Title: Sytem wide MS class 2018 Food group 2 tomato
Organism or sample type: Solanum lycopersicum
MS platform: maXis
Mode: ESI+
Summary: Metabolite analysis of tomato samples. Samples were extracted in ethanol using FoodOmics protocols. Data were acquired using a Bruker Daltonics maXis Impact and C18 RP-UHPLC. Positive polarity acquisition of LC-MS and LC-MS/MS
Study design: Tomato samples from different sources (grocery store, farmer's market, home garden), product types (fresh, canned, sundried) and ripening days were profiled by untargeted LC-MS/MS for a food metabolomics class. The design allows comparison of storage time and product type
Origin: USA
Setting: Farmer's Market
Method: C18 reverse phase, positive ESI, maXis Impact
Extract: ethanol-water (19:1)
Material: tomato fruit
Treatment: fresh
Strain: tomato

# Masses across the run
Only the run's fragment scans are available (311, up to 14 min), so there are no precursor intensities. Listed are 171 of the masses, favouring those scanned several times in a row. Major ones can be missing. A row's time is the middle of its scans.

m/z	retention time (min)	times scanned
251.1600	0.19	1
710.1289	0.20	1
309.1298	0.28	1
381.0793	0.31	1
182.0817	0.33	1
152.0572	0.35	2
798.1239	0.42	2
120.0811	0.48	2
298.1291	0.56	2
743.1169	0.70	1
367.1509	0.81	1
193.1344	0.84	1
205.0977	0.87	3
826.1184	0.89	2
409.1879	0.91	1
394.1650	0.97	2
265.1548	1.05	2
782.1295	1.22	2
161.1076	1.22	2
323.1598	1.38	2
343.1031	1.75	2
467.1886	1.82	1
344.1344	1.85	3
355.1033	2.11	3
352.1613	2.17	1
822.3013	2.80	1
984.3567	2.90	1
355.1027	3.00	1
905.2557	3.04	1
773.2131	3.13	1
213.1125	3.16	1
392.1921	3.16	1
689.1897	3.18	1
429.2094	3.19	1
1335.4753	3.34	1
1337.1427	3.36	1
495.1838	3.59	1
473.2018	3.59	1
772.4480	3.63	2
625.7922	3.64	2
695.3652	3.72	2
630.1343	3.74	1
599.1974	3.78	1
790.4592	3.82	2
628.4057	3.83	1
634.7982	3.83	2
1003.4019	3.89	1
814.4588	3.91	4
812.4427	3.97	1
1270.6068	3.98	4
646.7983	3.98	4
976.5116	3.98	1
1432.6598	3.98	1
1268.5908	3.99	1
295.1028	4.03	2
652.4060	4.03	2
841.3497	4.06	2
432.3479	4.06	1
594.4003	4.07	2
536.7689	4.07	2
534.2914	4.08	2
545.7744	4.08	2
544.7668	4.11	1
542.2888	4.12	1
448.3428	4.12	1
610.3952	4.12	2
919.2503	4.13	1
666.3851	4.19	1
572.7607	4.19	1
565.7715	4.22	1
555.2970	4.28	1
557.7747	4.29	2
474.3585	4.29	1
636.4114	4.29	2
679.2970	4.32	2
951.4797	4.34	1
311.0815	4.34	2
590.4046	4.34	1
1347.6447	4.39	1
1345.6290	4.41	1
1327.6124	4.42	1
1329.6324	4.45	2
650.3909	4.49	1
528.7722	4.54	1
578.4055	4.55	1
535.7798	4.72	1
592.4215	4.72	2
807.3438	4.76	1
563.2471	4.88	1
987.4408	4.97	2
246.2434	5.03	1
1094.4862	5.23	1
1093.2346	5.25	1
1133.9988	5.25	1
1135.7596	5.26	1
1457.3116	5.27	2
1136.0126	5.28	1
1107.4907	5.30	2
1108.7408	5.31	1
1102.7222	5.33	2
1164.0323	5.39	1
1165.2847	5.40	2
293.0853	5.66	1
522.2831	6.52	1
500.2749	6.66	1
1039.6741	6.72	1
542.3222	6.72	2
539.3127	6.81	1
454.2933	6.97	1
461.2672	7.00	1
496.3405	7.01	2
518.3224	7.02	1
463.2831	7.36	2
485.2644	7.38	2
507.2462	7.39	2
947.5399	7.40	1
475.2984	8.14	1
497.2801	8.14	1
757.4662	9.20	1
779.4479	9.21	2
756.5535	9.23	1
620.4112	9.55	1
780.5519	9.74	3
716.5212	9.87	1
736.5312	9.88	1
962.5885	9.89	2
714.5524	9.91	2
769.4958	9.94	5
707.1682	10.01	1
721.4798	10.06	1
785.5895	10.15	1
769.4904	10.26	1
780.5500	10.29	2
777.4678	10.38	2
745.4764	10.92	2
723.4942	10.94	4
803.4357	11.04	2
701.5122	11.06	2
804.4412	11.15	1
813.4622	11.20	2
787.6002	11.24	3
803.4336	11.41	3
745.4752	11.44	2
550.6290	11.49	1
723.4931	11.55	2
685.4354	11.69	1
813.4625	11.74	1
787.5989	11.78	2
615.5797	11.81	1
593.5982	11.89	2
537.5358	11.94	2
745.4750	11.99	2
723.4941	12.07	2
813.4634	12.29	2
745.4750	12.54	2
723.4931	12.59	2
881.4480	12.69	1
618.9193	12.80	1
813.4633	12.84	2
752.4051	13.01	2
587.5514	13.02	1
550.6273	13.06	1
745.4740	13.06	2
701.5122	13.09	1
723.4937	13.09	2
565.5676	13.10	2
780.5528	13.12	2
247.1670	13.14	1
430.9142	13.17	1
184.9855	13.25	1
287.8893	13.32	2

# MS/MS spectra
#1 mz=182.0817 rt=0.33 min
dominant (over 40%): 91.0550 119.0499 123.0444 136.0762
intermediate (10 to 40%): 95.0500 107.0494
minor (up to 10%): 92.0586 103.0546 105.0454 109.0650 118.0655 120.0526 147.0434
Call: Tyrosine, C9H11NO3, [M+H]+, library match (level 2). SMILES NC(Cc1ccc(O)cc1)C(=O)O.
Peaks:
  91.0550 = C7H7+ benzyl/tropylium
  95.0500 = C6H7O+ (piece *c1ccc(O)cc1)
  103.0546 = C8H7+
  107.0494 = C7H7O+ hydroxybenzyl
  109.0650 = C7H9O+ (piece *Cc1ccc(O)cc1)
  118.0655 = C8H8N+
  119.0499 = C8H7O+
  123.0444 = C7H7O2+
  136.0762 = C8H10NO+ tyrosine immonium

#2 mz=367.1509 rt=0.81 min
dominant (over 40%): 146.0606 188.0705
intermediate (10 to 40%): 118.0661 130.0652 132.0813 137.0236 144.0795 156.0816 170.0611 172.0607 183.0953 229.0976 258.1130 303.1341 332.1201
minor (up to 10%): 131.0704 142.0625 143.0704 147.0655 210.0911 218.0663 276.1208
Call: [M+H]+ of C17H22N2O7; best candidate, uncertain: 1-beta-D-Glucopyranosyl-L-tryptophan, NC(Cc1cn(C2OC(CO)C(O)C(O)C2O)c2ccccc12)C(=O)O. Confidence 0.70. Likely class: Nucleoside and nucleotide analogues.
Peaks:
  118.0661 = C8H8N+
  130.0652 = C9H8N+
  132.0813 = C9H10N+
  137.0236 = C7H5O3+
  143.0704 = C7H11O3+
  146.0606 = C9H8NO+
  156.0816 = C11H10N+
  170.0611 = C11H8NO+
  172.0607 = C7H10NO4+
  188.0705 = C11H10NO2+
  210.0911 = C14H12NO+
  218.0663 = C8H12NO6+
  229.0976 = C13H13N2O2+
  258.1130 = C15H16NO3+
  303.1341 = C16H19N2O4+
Ranked candidates for C17H22N2O7 [M+H]+:
  1-beta-D-Glucopyranosyl-L-tryptophan, NC(Cc1cn(C2OC(CO)C(O)C(O)C2O)c2ccccc12)C(=O)O (0.70)
  Tryptophan 2-C-mannoside, NC(Cc1c(C2OC(CO)C(O)C(O)C2O)[nH]c2ccccc12)C(=O)O (0.09)
  something else (0.21)

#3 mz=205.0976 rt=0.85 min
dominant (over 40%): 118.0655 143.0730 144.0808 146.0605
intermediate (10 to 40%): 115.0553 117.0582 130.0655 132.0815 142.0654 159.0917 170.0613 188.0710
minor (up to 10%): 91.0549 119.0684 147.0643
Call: C11H12N2O2, seen as [M+H]+. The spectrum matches Tryptophan, NC(Cc1c[nH]c2ccccc12)C(=O)O (MSI level 2).
Peaks:
  91.0549 = C7H7+
  115.0553 = C9H7+
  117.0582 = C8H7N+•
  118.0655 = C8H8N+ (piece *c1c[nH]c2ccccc12)
  130.0655 = C9H8N+ indolylmethyl (quinolinium)
  132.0815 = C9H10N+ (piece *Cc1c[nH]c2ccccc12)
  142.0654 = C10H8N+
  143.0730 = C10H9N+•
  144.0808 = C10H10N+
  146.0605 = C9H8NO+
  159.0917 = C10H11N2+ tryptophan immonium
  170.0613 = C11H8NO+
  188.0710 = C11H10NO2+

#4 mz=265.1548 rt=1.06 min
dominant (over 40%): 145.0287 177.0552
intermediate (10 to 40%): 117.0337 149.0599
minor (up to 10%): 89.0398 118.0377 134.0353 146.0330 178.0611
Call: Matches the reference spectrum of Feruloylputrescine. Formula C14H20N2O3, ion [M+H]+, structure COc1cc(C=CC(=O)NCCCCN)ccc1O.
Peaks:
  89.0398 = C7H5+
  117.0337 = C8H5O+
  145.0287 = C9H5O2+
  149.0599 = C9H9O2+ (piece *C=Cc1ccc(O)c(OC)c1)
  177.0552 = C10H9O3+ feruloyl acylium

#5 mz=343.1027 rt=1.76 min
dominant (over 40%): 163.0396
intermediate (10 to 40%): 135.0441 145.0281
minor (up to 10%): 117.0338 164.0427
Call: Tentatively Caffeic acid hexoside, O=C(C=Cc1ccc(O)c(O)c1)OC1OC(CO)C(O)C(O)C1O or a related isomer (C15H18O9, [M+H]+). Confidence 0.60. Likely class: Cinnamic acids and derivatives.
Peaks:
  117.0338 = C8H5O+
  135.0441 = C8H7O2+
  145.0281 = C9H5O2+
  163.0396 = C9H7O3+

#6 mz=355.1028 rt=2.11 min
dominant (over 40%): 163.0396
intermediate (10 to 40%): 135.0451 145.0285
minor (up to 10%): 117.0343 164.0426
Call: Chlorogenic Acid, C16H18O9, [M+H]+, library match (level 2). SMILES O=C(C=Cc1ccc(O)c(O)c1)OC1CC(O)(C(=O)O)CC(O)C1O The spectrum does not separate it from Cryptochlorogenic acid (O=C(C=Cc1ccc(O)c(O)c1)OC1C(O)CC(O)(C(=O)O)CC1O).
Peaks:
  117.0343 = C8H5O+
  135.0451 = C8H7O2+
  145.0285 = C9H5O2+
  163.0396 = C9H7O3+

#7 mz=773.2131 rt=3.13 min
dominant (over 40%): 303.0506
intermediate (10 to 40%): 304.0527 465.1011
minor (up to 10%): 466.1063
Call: Tentatively CC1OC(OCC2OC(Oc3cc(O)c4c(=O)c(OC5OC(CO)C(O)C(O)C5O)c(-c5ccc(O)c(O)c5)oc4c3)C(O)C(O)C2O)C(O)C(O)C1O or a related isomer (C33H40O21, [M+H]+). Confidence 0.53. Likely class: Flavonoids.
Peaks:
  303.0506 = C15H11O7+

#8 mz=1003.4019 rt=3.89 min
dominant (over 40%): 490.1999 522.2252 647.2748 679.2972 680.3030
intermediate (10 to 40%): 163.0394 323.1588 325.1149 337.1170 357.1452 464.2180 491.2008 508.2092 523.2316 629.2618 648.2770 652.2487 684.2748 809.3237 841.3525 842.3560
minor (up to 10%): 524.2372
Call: Tentatively COC(=O)C1C(=O)c2c([nH]c(Cc3[nH]c(C=O)c(C)c3CCOC3OC(CO)C(O)C(O)C3O)c2C)C1c1[nH]c(CC2NC(=O)C(C(O)COC3OC(CO)C(O)C(O)C3O)=C2C)c(C)c1CCC(=O)O or a related isomer (C47H62N4O20, [M+H]+). Confidence 0.52. Likely class: Tetrapyrroles and derivatives.
Peaks:
  163.0394 = C9H7O3+
  357.1452 = C19H21N2O5+
  464.2180 = C26H30N3O5+
  841.3525 = C41H53N4O15+
Ranked candidates for C47H62N4O20 [M+H]+:
  COC(=O)C1C(=O)c2c([nH]c(Cc3[nH]c(C=O)c(C)c3CCOC3OC(CO)C(O)C(O)C3O)c2C)C1c1[nH]c(CC2NC(=O)C(C(O)COC3OC(CO)C(O)C(O)C3O)=C2C)c(C)c1CCC(=O)O (0.16)
  something else (0.84)

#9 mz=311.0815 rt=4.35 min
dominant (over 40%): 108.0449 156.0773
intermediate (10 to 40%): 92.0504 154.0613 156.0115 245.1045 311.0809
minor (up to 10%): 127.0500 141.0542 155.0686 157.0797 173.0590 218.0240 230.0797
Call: [M+H]+ of C12H14N4O4S, probably Sulfadimethoxine, COc1cc(NS(=O)(=O)c2ccc(N)cc2)nc(OC)n1. Confidence 0.79. Likely class: Benzene and substituted derivatives.
Peaks:
  92.0504 = C6H6N+ (piece *c1ccc(N)cc1)
  108.0449 = C6H6NO+
  127.0500 = C5H7N2O2+
  141.0542 = C7H9O3+
  154.0613 = C6H8N3O2+ (piece *Nc1cc(OC)nc(OC)n1)
  156.0115 = C6H6NO2S+ (piece *S(=O)(=O)c1ccc(N)cc1)
  156.0773 = C6H10N3O2+ (piece *Nc1cc(OC)nc(OC)n1)
  218.0240 = C6H8N3O4S+ (piece *S(=O)(=O)Nc1cc(OC)nc(OC)n1)
  245.1045 = C12H13N4O2+
  311.0809 = precursor
Ranked candidates for C12H14N4O4S [M+H]+:
  Sulfadimethoxine, COc1cc(NS(=O)(=O)c2ccc(N)cc2)nc(OC)n1 (0.79)
  sulphamoprine, COc1cc(OC)nc(NS(=O)(=O)c2ccc(N)cc2)n1 (0.09)
  Sulfadoxine, COc1ncnc(NS(=O)(=O)c2ccc(N)cc2)c1OC (0.05)
  something else (0.07)

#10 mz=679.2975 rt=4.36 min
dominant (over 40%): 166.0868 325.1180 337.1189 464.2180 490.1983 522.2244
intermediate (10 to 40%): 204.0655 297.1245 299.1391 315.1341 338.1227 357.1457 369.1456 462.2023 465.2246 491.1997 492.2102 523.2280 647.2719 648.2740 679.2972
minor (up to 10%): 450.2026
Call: [M+H]+ of C35H42N4O10; best candidate, uncertain: Hv-NCC-1, COC(=O)C1C(=O)c2c([nH]c(Cc3[nH]c(C=O)c(C)c3CCO)c2C)C1c1[nH]c(CC2NC(=O)C(C(O)CO)=C2C)c(C)c1CCC(=O)O. Confidence 0.69. Likely class: Tetrapyrroles and derivatives.
Peaks:
  166.0868 = C9H12NO2+
  204.0655 = C11H10NO3+
  297.1245 = C17H17N2O3+
  299.1391 = C17H19N2O3+
  315.1341 = C17H19N2O4+
  325.1180 = C18H17N2O4+
  337.1189 = C19H17N2O4+
  357.1457 = C19H21N2O5+
  369.1456 = C20H21N2O5+
  450.2026 = C25H28N3O5+
  462.2023 = C26H28N3O5+
  464.2180 = C26H30N3O5+
  465.2246 = C23H33N2O8+
  490.1983 = C27H28N3O6+
  492.2102 = C24H32N2O9+•
  522.2244 = C28H32N3O7+
  647.2719 = C34H39N4O9+
  679.2972 = precursor
Ranked candidates for C35H42N4O10 [M+H]+:
  Hv-NCC-1, COC(=O)C1C(=O)c2c([nH]c(Cc3[nH]c(C=O)c(C)c3CCO)c2C)C1c1[nH]c(CC2NC(=O)C(C(O)CO)=C2C)c(C)c1CCC(=O)O (0.69)
  something else (0.31)

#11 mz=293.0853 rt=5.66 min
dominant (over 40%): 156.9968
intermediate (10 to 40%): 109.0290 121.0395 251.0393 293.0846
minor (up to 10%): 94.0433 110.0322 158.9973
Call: C15H16O4S, seen as [M+H]+; assigned to 4-((4-Isopropoxyphenyl)sulfonyl)phenol, CC(C)Oc1ccc(S(=O)(=O)c2ccc(O)cc2)cc1. Confidence 0.90. Likely class: Benzene and substituted derivatives.
Peaks:
  109.0290 = C6H5O2+
  156.9968 = C6H5O3S+ (piece *S(=O)(=O)c1ccc(O)cc1)
  251.0393 = C12H11O4S+
  293.0846 = precursor
Ranked candidates for C15H16O4S [M+H]+:
  4-((4-Isopropoxyphenyl)sulfonyl)phenol, CC(C)Oc1ccc(S(=O)(=O)c2ccc(O)cc2)cc1 (0.90)
  something else (0.10)

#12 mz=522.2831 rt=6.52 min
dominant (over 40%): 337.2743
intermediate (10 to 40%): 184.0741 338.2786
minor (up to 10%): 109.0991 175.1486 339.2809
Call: Tentatively the lipid LPS 18:2 (C24H44NO9P, [M+H]+). Confidence 0.57.
Peaks:
  175.1486 = C13H19+
  184.0741 = C5H15NO4P+
  337.2743 = C21H37O3+

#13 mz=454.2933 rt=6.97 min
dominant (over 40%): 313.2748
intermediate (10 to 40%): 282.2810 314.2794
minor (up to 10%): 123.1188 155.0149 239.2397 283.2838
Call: Level 3: LPE 16:0 | C21H44NO7P | [M+H]+.
Peaks:
  282.2810 = C18H36NO+
  313.2748 = C19H37O3+

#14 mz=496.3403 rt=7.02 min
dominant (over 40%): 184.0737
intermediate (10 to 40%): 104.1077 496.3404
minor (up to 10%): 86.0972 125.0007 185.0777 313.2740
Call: Fragments are those of a lysophosphatidylcholine. Mass fits LPC 16:0, C24H50NO7P, as [M+H]+. The spectrum gives chain length, not branching or attachment site.
Peaks:
  86.0972 = C5H12N+
  104.1077 = C5H14NO+
  125.0007 = C2H6O4P+
  184.0737 = C5H15NO4P+
  313.2740 = C19H37O3+
  496.3404 = precursor

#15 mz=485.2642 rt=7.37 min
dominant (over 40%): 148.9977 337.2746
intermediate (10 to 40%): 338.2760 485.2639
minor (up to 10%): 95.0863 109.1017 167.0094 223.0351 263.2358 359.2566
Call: Tentatively CCCCCC=CCC=CCCCCCCCC(=O)OCC(O)COP(=O)(O)OCC or a related isomer (C23H43O7P, [M+Na]+). Confidence 0.52. Likely class: Glycerophospholipids.
Peaks:
  95.0863 = C7H11+
  109.1017 = C8H13+
  148.9977 = C2H7NaO4P+
  167.0094 = C2H9NaO5P+
  223.0351 = C5H13NaO6P+
  263.2358 = C16H32NaO+
  337.2746 = C21H37O3+
  359.2566 = C21H36NaO3+
  485.2639 = precursor
Ranked candidates for C23H43O7P [M+Na]+:
  CCCCCC=CCC=CCCCCCCCC(=O)OCC(O)COP(=O)(O)OCC (0.35)
  CCCCCC=CCC=CCCCCCCCC(=O)OCC(O)COP(=O)(OC)OC (in silico) (0.07)
  something else (0.58)

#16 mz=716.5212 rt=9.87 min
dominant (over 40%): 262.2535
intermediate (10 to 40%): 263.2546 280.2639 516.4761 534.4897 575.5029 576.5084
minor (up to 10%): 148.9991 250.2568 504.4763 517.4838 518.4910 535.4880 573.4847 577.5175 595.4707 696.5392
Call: [M+H]+ of PE 34:2, C39H74NO8P (rule-based lipid annotation).
Peaks:
  262.2535 = C18H32N+
  280.2639 = C18H34NO+
  504.4763 = C33H62NO2+
  517.4838 = C31H65O5+
  534.4897 = C34H64NO3+
  575.5029 = C37H67O4+
  577.5175 = C37H69O4+
  595.4707 = C32H68O7P+

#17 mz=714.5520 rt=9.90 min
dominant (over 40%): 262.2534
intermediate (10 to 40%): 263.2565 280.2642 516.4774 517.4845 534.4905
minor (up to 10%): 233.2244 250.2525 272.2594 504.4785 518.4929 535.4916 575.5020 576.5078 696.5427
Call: Tentatively the lipid HexCer 34:2;O3 (C40H75NO9, [M+H]+). Confidence 0.53.
Peaks:
  250.2525 = C17H32N+
  262.2534 = C18H32N+
  272.2594 = C16H34NO2+
  280.2642 = C18H34NO+
  504.4785 = C33H62NO2+
  516.4774 = C34H62NO2+
  517.4845 = C31H65O5+
  518.4929 = C34H64NO2+
  534.4905 = C34H64NO3+
  575.5020 = C37H67O4+
  696.5427 = C40H74NO8+

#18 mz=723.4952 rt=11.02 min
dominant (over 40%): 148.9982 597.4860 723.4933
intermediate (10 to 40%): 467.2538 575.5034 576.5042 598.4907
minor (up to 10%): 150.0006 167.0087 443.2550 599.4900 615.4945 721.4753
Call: Tentatively CCCCCC=CCC=CCCCCCCCC(=O)OCC(COP(=O)(O)OCC)OC(=O)CCCCCCCCCCCCCCC or a related isomer (C39H73O8P, [M+Na]+). Confidence 0.53. Likely class: Glycerophospholipids.
Peaks:
  148.9982 = C2H7NaO4P+
  167.0087 = C2H9NaO5P+
  467.2538 = C23H41NaO6P+
  615.4945 = C37H68NaO5+
  723.4933 = precursor

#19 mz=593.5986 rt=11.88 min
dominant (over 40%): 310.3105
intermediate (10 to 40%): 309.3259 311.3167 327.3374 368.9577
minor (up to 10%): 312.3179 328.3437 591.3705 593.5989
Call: [M+H]+ of C38H76N2O2; probably CCCCCCCCCCCCCCCCCC(=O)NCCNC(=O)CCCCCCCCCCCCCCCCC or a near isomer. Confidence 0.75. Likely class: Fatty Acyls.
Peaks:
  309.3259 = C20H41N2+
  310.3105 = C20H40NO+
  327.3374 = C20H43N2O+
  593.5989 = precursor

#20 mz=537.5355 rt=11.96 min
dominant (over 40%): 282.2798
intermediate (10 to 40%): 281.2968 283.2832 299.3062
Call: Tentatively N-[2-(hexadecanoylamino)ethyl]hexadecanamide, CCCCCCCCCCCCCCCC(=O)NCCNC(=O)CCCCCCCCCCCCCCC or a related isomer (C34H68N2O2, [M+H]+). Confidence 0.68. Likely class: Fatty Acyls.
Peaks:
  281.2968 = C18H37N2+
  282.2798 = C18H36NO+
  299.3062 = C18H39N2O+

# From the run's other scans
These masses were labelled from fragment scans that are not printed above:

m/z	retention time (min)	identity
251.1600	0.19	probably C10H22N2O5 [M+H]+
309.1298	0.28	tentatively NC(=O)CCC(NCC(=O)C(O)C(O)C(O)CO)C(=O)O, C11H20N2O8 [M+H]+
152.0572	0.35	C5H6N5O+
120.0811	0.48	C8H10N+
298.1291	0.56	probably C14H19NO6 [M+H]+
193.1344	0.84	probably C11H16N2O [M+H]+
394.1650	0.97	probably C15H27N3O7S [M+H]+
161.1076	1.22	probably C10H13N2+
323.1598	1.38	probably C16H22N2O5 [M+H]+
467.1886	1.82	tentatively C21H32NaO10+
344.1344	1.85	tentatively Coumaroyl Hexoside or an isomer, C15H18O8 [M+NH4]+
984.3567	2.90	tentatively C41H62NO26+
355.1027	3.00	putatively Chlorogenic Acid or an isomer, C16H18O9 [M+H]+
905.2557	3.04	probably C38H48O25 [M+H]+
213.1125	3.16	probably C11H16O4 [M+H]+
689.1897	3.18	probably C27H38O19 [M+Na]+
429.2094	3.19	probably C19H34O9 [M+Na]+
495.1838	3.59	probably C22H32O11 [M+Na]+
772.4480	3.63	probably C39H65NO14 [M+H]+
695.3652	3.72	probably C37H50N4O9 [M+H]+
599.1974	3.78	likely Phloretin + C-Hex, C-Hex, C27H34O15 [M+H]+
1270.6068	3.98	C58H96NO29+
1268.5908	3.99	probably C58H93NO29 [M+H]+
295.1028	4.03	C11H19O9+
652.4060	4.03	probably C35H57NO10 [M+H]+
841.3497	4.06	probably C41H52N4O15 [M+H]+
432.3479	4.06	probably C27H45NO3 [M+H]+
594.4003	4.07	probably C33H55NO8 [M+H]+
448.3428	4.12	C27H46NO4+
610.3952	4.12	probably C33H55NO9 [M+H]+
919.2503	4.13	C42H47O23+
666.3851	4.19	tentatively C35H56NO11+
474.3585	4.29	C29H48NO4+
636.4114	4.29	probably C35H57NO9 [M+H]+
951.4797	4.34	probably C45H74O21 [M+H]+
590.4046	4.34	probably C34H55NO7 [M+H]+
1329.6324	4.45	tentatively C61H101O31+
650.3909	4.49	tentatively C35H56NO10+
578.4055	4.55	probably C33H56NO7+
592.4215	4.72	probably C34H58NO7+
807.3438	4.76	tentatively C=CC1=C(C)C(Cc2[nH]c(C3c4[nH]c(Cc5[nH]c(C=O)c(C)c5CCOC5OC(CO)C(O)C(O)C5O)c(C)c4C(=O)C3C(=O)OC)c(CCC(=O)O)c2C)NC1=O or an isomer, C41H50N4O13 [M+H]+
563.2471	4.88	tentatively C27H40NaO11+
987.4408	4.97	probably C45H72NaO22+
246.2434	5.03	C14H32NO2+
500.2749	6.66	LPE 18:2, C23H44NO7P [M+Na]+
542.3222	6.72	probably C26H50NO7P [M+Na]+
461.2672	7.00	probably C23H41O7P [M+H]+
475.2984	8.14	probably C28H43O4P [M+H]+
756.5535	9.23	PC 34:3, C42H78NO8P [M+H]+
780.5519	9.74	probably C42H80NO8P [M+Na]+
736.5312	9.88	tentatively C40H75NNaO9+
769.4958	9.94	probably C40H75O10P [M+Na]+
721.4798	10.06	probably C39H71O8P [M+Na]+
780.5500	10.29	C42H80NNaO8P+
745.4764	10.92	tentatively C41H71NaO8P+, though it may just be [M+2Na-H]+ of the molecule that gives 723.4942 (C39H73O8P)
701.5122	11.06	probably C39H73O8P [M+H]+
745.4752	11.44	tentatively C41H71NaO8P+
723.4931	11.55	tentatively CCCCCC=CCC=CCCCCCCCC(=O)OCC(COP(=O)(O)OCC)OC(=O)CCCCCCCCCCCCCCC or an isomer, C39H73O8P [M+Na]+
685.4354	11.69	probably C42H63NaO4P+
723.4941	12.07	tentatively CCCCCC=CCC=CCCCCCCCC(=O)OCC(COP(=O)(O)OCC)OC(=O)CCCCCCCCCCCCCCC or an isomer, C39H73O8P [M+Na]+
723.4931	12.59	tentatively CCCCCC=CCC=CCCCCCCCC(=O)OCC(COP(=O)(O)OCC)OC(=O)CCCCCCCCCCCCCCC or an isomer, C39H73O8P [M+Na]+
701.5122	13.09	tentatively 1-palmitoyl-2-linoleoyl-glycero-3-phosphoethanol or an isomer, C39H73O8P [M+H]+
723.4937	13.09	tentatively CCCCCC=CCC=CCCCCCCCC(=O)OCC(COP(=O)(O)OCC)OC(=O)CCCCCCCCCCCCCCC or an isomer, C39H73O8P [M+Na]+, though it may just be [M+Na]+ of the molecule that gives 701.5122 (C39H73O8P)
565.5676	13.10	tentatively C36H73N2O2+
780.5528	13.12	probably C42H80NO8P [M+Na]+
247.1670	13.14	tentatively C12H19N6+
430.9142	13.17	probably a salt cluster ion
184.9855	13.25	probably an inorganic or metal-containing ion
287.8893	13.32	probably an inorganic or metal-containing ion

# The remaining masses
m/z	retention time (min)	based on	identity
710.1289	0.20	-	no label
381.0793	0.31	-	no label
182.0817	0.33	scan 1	putatively Tyrosine, C9H11NO3 [M+H]+
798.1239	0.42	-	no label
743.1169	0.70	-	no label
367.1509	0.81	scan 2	tentatively 1-beta-D-Glucopyranosyl-L-tryptophan, C17H22N2O7 [M+H]+
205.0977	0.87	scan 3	putatively Tryptophan, C11H12N2O2 [M+H]+
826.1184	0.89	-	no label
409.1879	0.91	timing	probably [2M+H]+ of the molecule that gives 205.0977 (putatively Tryptophan)
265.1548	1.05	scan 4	putatively Feruloylputrescine, C14H20N2O3 [M+H]+
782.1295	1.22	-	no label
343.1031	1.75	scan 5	tentatively Caffeic acid hexoside or an isomer, C15H18O9 [M+H]+
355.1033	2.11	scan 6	putatively Chlorogenic Acid or an isomer, C16H18O9 [M+H]+
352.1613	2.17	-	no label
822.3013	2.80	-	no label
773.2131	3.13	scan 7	tentatively CC1OC(OCC2OC(Oc3cc(O)c4c(=O)c(OC5OC(CO)C(O)C(O)C5O)c(-c5ccc(O)c(O)c5)oc4c3)C(O)C(O)C2O)C(O)C(O)C1O or an isomer, C33H40O21 [M+H]+
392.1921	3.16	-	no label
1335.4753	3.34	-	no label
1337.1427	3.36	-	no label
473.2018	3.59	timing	probably [M+H]+ of the molecule that gives 495.1838 (C22H32O11)
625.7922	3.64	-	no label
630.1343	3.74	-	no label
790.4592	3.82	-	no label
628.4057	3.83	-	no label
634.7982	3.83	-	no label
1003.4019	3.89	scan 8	tentatively COC(=O)C1C(=O)c2c([nH]c(Cc3[nH]c(C=O)c(C)c3CCOC3OC(CO)C(O)C(O)C3O)c2C)C1c1[nH]c(CC2NC(=O)C(C(O)COC3OC(CO)C(O)C(O)C3O)=C2C)c(C)c1CCC(=O)O or an isomer, C47H62N4O20 [M+H]+
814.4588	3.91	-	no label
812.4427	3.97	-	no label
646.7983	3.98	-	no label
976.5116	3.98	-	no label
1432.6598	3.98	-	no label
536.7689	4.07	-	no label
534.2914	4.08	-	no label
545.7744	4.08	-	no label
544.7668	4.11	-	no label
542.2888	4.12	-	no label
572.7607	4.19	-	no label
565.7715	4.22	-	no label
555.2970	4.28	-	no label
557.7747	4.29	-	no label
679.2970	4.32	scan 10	tentatively Hv-NCC-1, C35H42N4O10 [M+H]+
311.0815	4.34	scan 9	likely Sulfadimethoxine, C12H14N4O4S [M+H]+, often an added standard
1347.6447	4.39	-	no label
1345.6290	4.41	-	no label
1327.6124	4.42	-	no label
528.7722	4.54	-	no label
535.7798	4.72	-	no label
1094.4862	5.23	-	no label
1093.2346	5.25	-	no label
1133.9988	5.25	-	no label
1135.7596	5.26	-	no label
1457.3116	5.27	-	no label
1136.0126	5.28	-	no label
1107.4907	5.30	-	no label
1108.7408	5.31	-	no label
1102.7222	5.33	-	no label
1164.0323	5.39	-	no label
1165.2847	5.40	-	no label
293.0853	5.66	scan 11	4-((4-Isopropoxyphenyl)sulfonyl)phenol, C15H16O4S [M+H]+, usually a lab contaminant
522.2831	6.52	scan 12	tentatively LPS 18:2, C24H44NO9P [M+H]+
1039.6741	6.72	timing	probably [2M+H]+ of the molecule that gives 542.3222 (C26H50NO7P)
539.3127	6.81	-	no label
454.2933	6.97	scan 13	LPE 16:0, C21H44NO7P [M+H]+
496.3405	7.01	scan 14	LPC 16:0, C24H50NO7P [M+H]+
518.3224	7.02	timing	probably [M+Na]+ of the molecule that gives 496.3405 (LPC 16:0)
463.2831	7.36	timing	probably [M+H]+ of the molecule that gives 485.2644 (tentatively CCCCCC=CCC=CCCCCCCCC(=O)OCC(O)COP(=O)(O)OCC or an isomer)
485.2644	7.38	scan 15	tentatively CCCCCC=CCC=CCCCCCCCC(=O)OCC(O)COP(=O)(O)OCC or an isomer, C23H43O7P [M+Na]+
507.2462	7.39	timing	probably [M+2Na-H]+ of the molecule that gives 485.2644 (tentatively CCCCCC=CCC=CCCCCCCCC(=O)OCC(O)COP(=O)(O)OCC or an isomer)
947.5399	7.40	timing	probably [2M+Na]+ of the molecule that gives 485.2644 (tentatively CCCCCC=CCC=CCCCCCCCC(=O)OCC(O)COP(=O)(O)OCC or an isomer)
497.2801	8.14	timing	probably [M+Na]+ of the molecule that gives 475.2984 (C28H43O4P)
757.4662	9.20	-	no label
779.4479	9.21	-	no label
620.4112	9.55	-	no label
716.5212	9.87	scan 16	PE 34:2, C39H74NO8P [M+H]+
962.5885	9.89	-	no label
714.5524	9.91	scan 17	tentatively HexCer 34:2;O3, C40H75NO9 [M+H]+
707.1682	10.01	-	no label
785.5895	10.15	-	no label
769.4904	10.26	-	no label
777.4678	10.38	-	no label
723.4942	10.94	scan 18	tentatively CCCCCC=CCC=CCCCCCCCC(=O)OCC(COP(=O)(O)OCC)OC(=O)CCCCCCCCCCCCCCC or an isomer, C39H73O8P [M+Na]+
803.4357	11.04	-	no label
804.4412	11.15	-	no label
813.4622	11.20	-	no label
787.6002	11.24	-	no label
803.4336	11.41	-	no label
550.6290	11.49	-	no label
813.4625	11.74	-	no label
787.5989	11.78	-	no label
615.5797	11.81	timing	probably [M+Na]+ of the molecule that gives 593.5982 (C38H76N2O2), usually a lab contaminant
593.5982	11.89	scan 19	likely CCCCCCCCCCCCCCCCCC(=O)NCCNC(=O)CCCCCCCCCCCCCCCCC or an isomer, C38H76N2O2 [M+H]+, usually a lab contaminant
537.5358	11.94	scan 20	tentatively N-[2-(hexadecanoylamino)ethyl]hexadecanamide or an isomer, C34H68N2O2 [M+H]+, usually a lab contaminant
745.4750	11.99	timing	probably [M+2Na-H]+ of the molecule that gives 723.4941 (C39H73O8P)
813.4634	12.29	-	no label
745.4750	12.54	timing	probably [M+2Na-H]+ of the molecule that gives 723.4931 (C39H73O8P)
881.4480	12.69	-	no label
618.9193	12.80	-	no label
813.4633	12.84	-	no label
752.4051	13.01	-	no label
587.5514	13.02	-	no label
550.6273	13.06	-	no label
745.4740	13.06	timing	probably [M+2Na-H]+ of the molecule that gives 701.5122 (C39H73O8P)

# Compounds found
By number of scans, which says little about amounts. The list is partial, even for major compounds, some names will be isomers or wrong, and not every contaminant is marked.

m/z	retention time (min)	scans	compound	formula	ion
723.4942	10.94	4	tentatively CCCCCC=CCC=CCCCCCCCC(=O)OCC(COP(=O)(O)OCC)OC(=O)CCCCCCCCCCCCCCC or an isomer	C39H73O8P	[M+Na]+
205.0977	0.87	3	putatively Tryptophan	C11H12N2O2	[M+H]+
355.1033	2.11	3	putatively Chlorogenic Acid or an isomer	C16H18O9	[M+H]+
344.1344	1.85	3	tentatively Coumaroyl Hexoside or an isomer	C15H18O8	[M+NH4]+
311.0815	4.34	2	likely Sulfadimethoxine, often an added standard	C12H14N4O4S	[M+H]+
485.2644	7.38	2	tentatively CCCCCC=CCC=CCCCCCCCC(=O)OCC(O)COP(=O)(O)OCC or an isomer	C23H43O7P	[M+Na]+
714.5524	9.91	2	tentatively HexCer 34:2;O3	C40H75NO9	[M+H]+
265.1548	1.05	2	putatively Feruloylputrescine	C14H20N2O3	[M+H]+
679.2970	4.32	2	tentatively Hv-NCC-1	C35H42N4O10	[M+H]+
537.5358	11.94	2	tentatively N-[2-(hexadecanoylamino)ethyl]hexadecanamide or an isomer, usually a lab contaminant	C34H68N2O2	[M+H]+
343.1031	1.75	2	tentatively Caffeic acid hexoside or an isomer	C15H18O9	[M+H]+
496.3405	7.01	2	LPC 16:0	C24H50NO7P	[M+H]+
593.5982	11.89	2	likely CCCCCCCCCCCCCCCCCC(=O)NCCNC(=O)CCCCCCCCCCCCCCCCC or an isomer, usually a lab contaminant	C38H76N2O2	[M+H]+
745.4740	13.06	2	tentatively 1-palmitoyl-2-linoleoyl-glycero-3-phosphoethanol or an isomer	C39H73O8P	probably [M+2Na-H]+
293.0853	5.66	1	4-((4-Isopropoxyphenyl)sulfonyl)phenol, usually a lab contaminant	C15H16O4S	[M+H]+
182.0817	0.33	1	putatively Tyrosine	C9H11NO3	[M+H]+
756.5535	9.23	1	PC 34:3	C42H78NO8P	[M+H]+
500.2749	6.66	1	LPE 18:2	C23H44NO7P	[M+Na]+
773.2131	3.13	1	tentatively CC1OC(OCC2OC(Oc3cc(O)c4c(=O)c(OC5OC(CO)C(O)C(O)C5O)c(-c5ccc(O)c(O)c5)oc4c3)C(O)C(O)C2O)C(O)C(O)C1O or an isomer	C33H40O21	[M+H]+
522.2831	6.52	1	tentatively LPS 18:2	C24H44NO9P	[M+H]+
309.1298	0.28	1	tentatively NC(=O)CCC(NCC(=O)C(O)C(O)C(O)CO)C(=O)O	C11H20N2O8	[M+H]+
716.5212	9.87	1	PE 34:2	C39H74NO8P	[M+H]+
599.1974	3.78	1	likely Phloretin + C-Hex, C-Hex	C27H34O15	[M+H]+
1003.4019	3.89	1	tentatively COC(=O)C1C(=O)c2c([nH]c(Cc3[nH]c(C=O)c(C)c3CCOC3OC(CO)C(O)C(O)C3O)c2C)C1c1[nH]c(CC2NC(=O)C(C(O)COC3OC(CO)C(O)C(O)C3O)=C2C)c(C)c1CCC(=O)O or an isomer	C47H62N4O20	[M+H]+
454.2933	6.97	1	LPE 16:0	C21H44NO7P	[M+H]+
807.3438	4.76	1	tentatively C=CC1=C(C)C(Cc2[nH]c(C3c4[nH]c(Cc5[nH]c(C=O)c(C)c5CCOC5OC(CO)C(O)C(O)C5O)c(C)c4C(=O)C3C(=O)OC)c(CCC(=O)O)c2C)NC1=O or an isomer	C41H50N4O13	[M+H]+
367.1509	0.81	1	tentatively 1-beta-D-Glucopyranosyl-L-tryptophan	C17H22N2O7	[M+H]+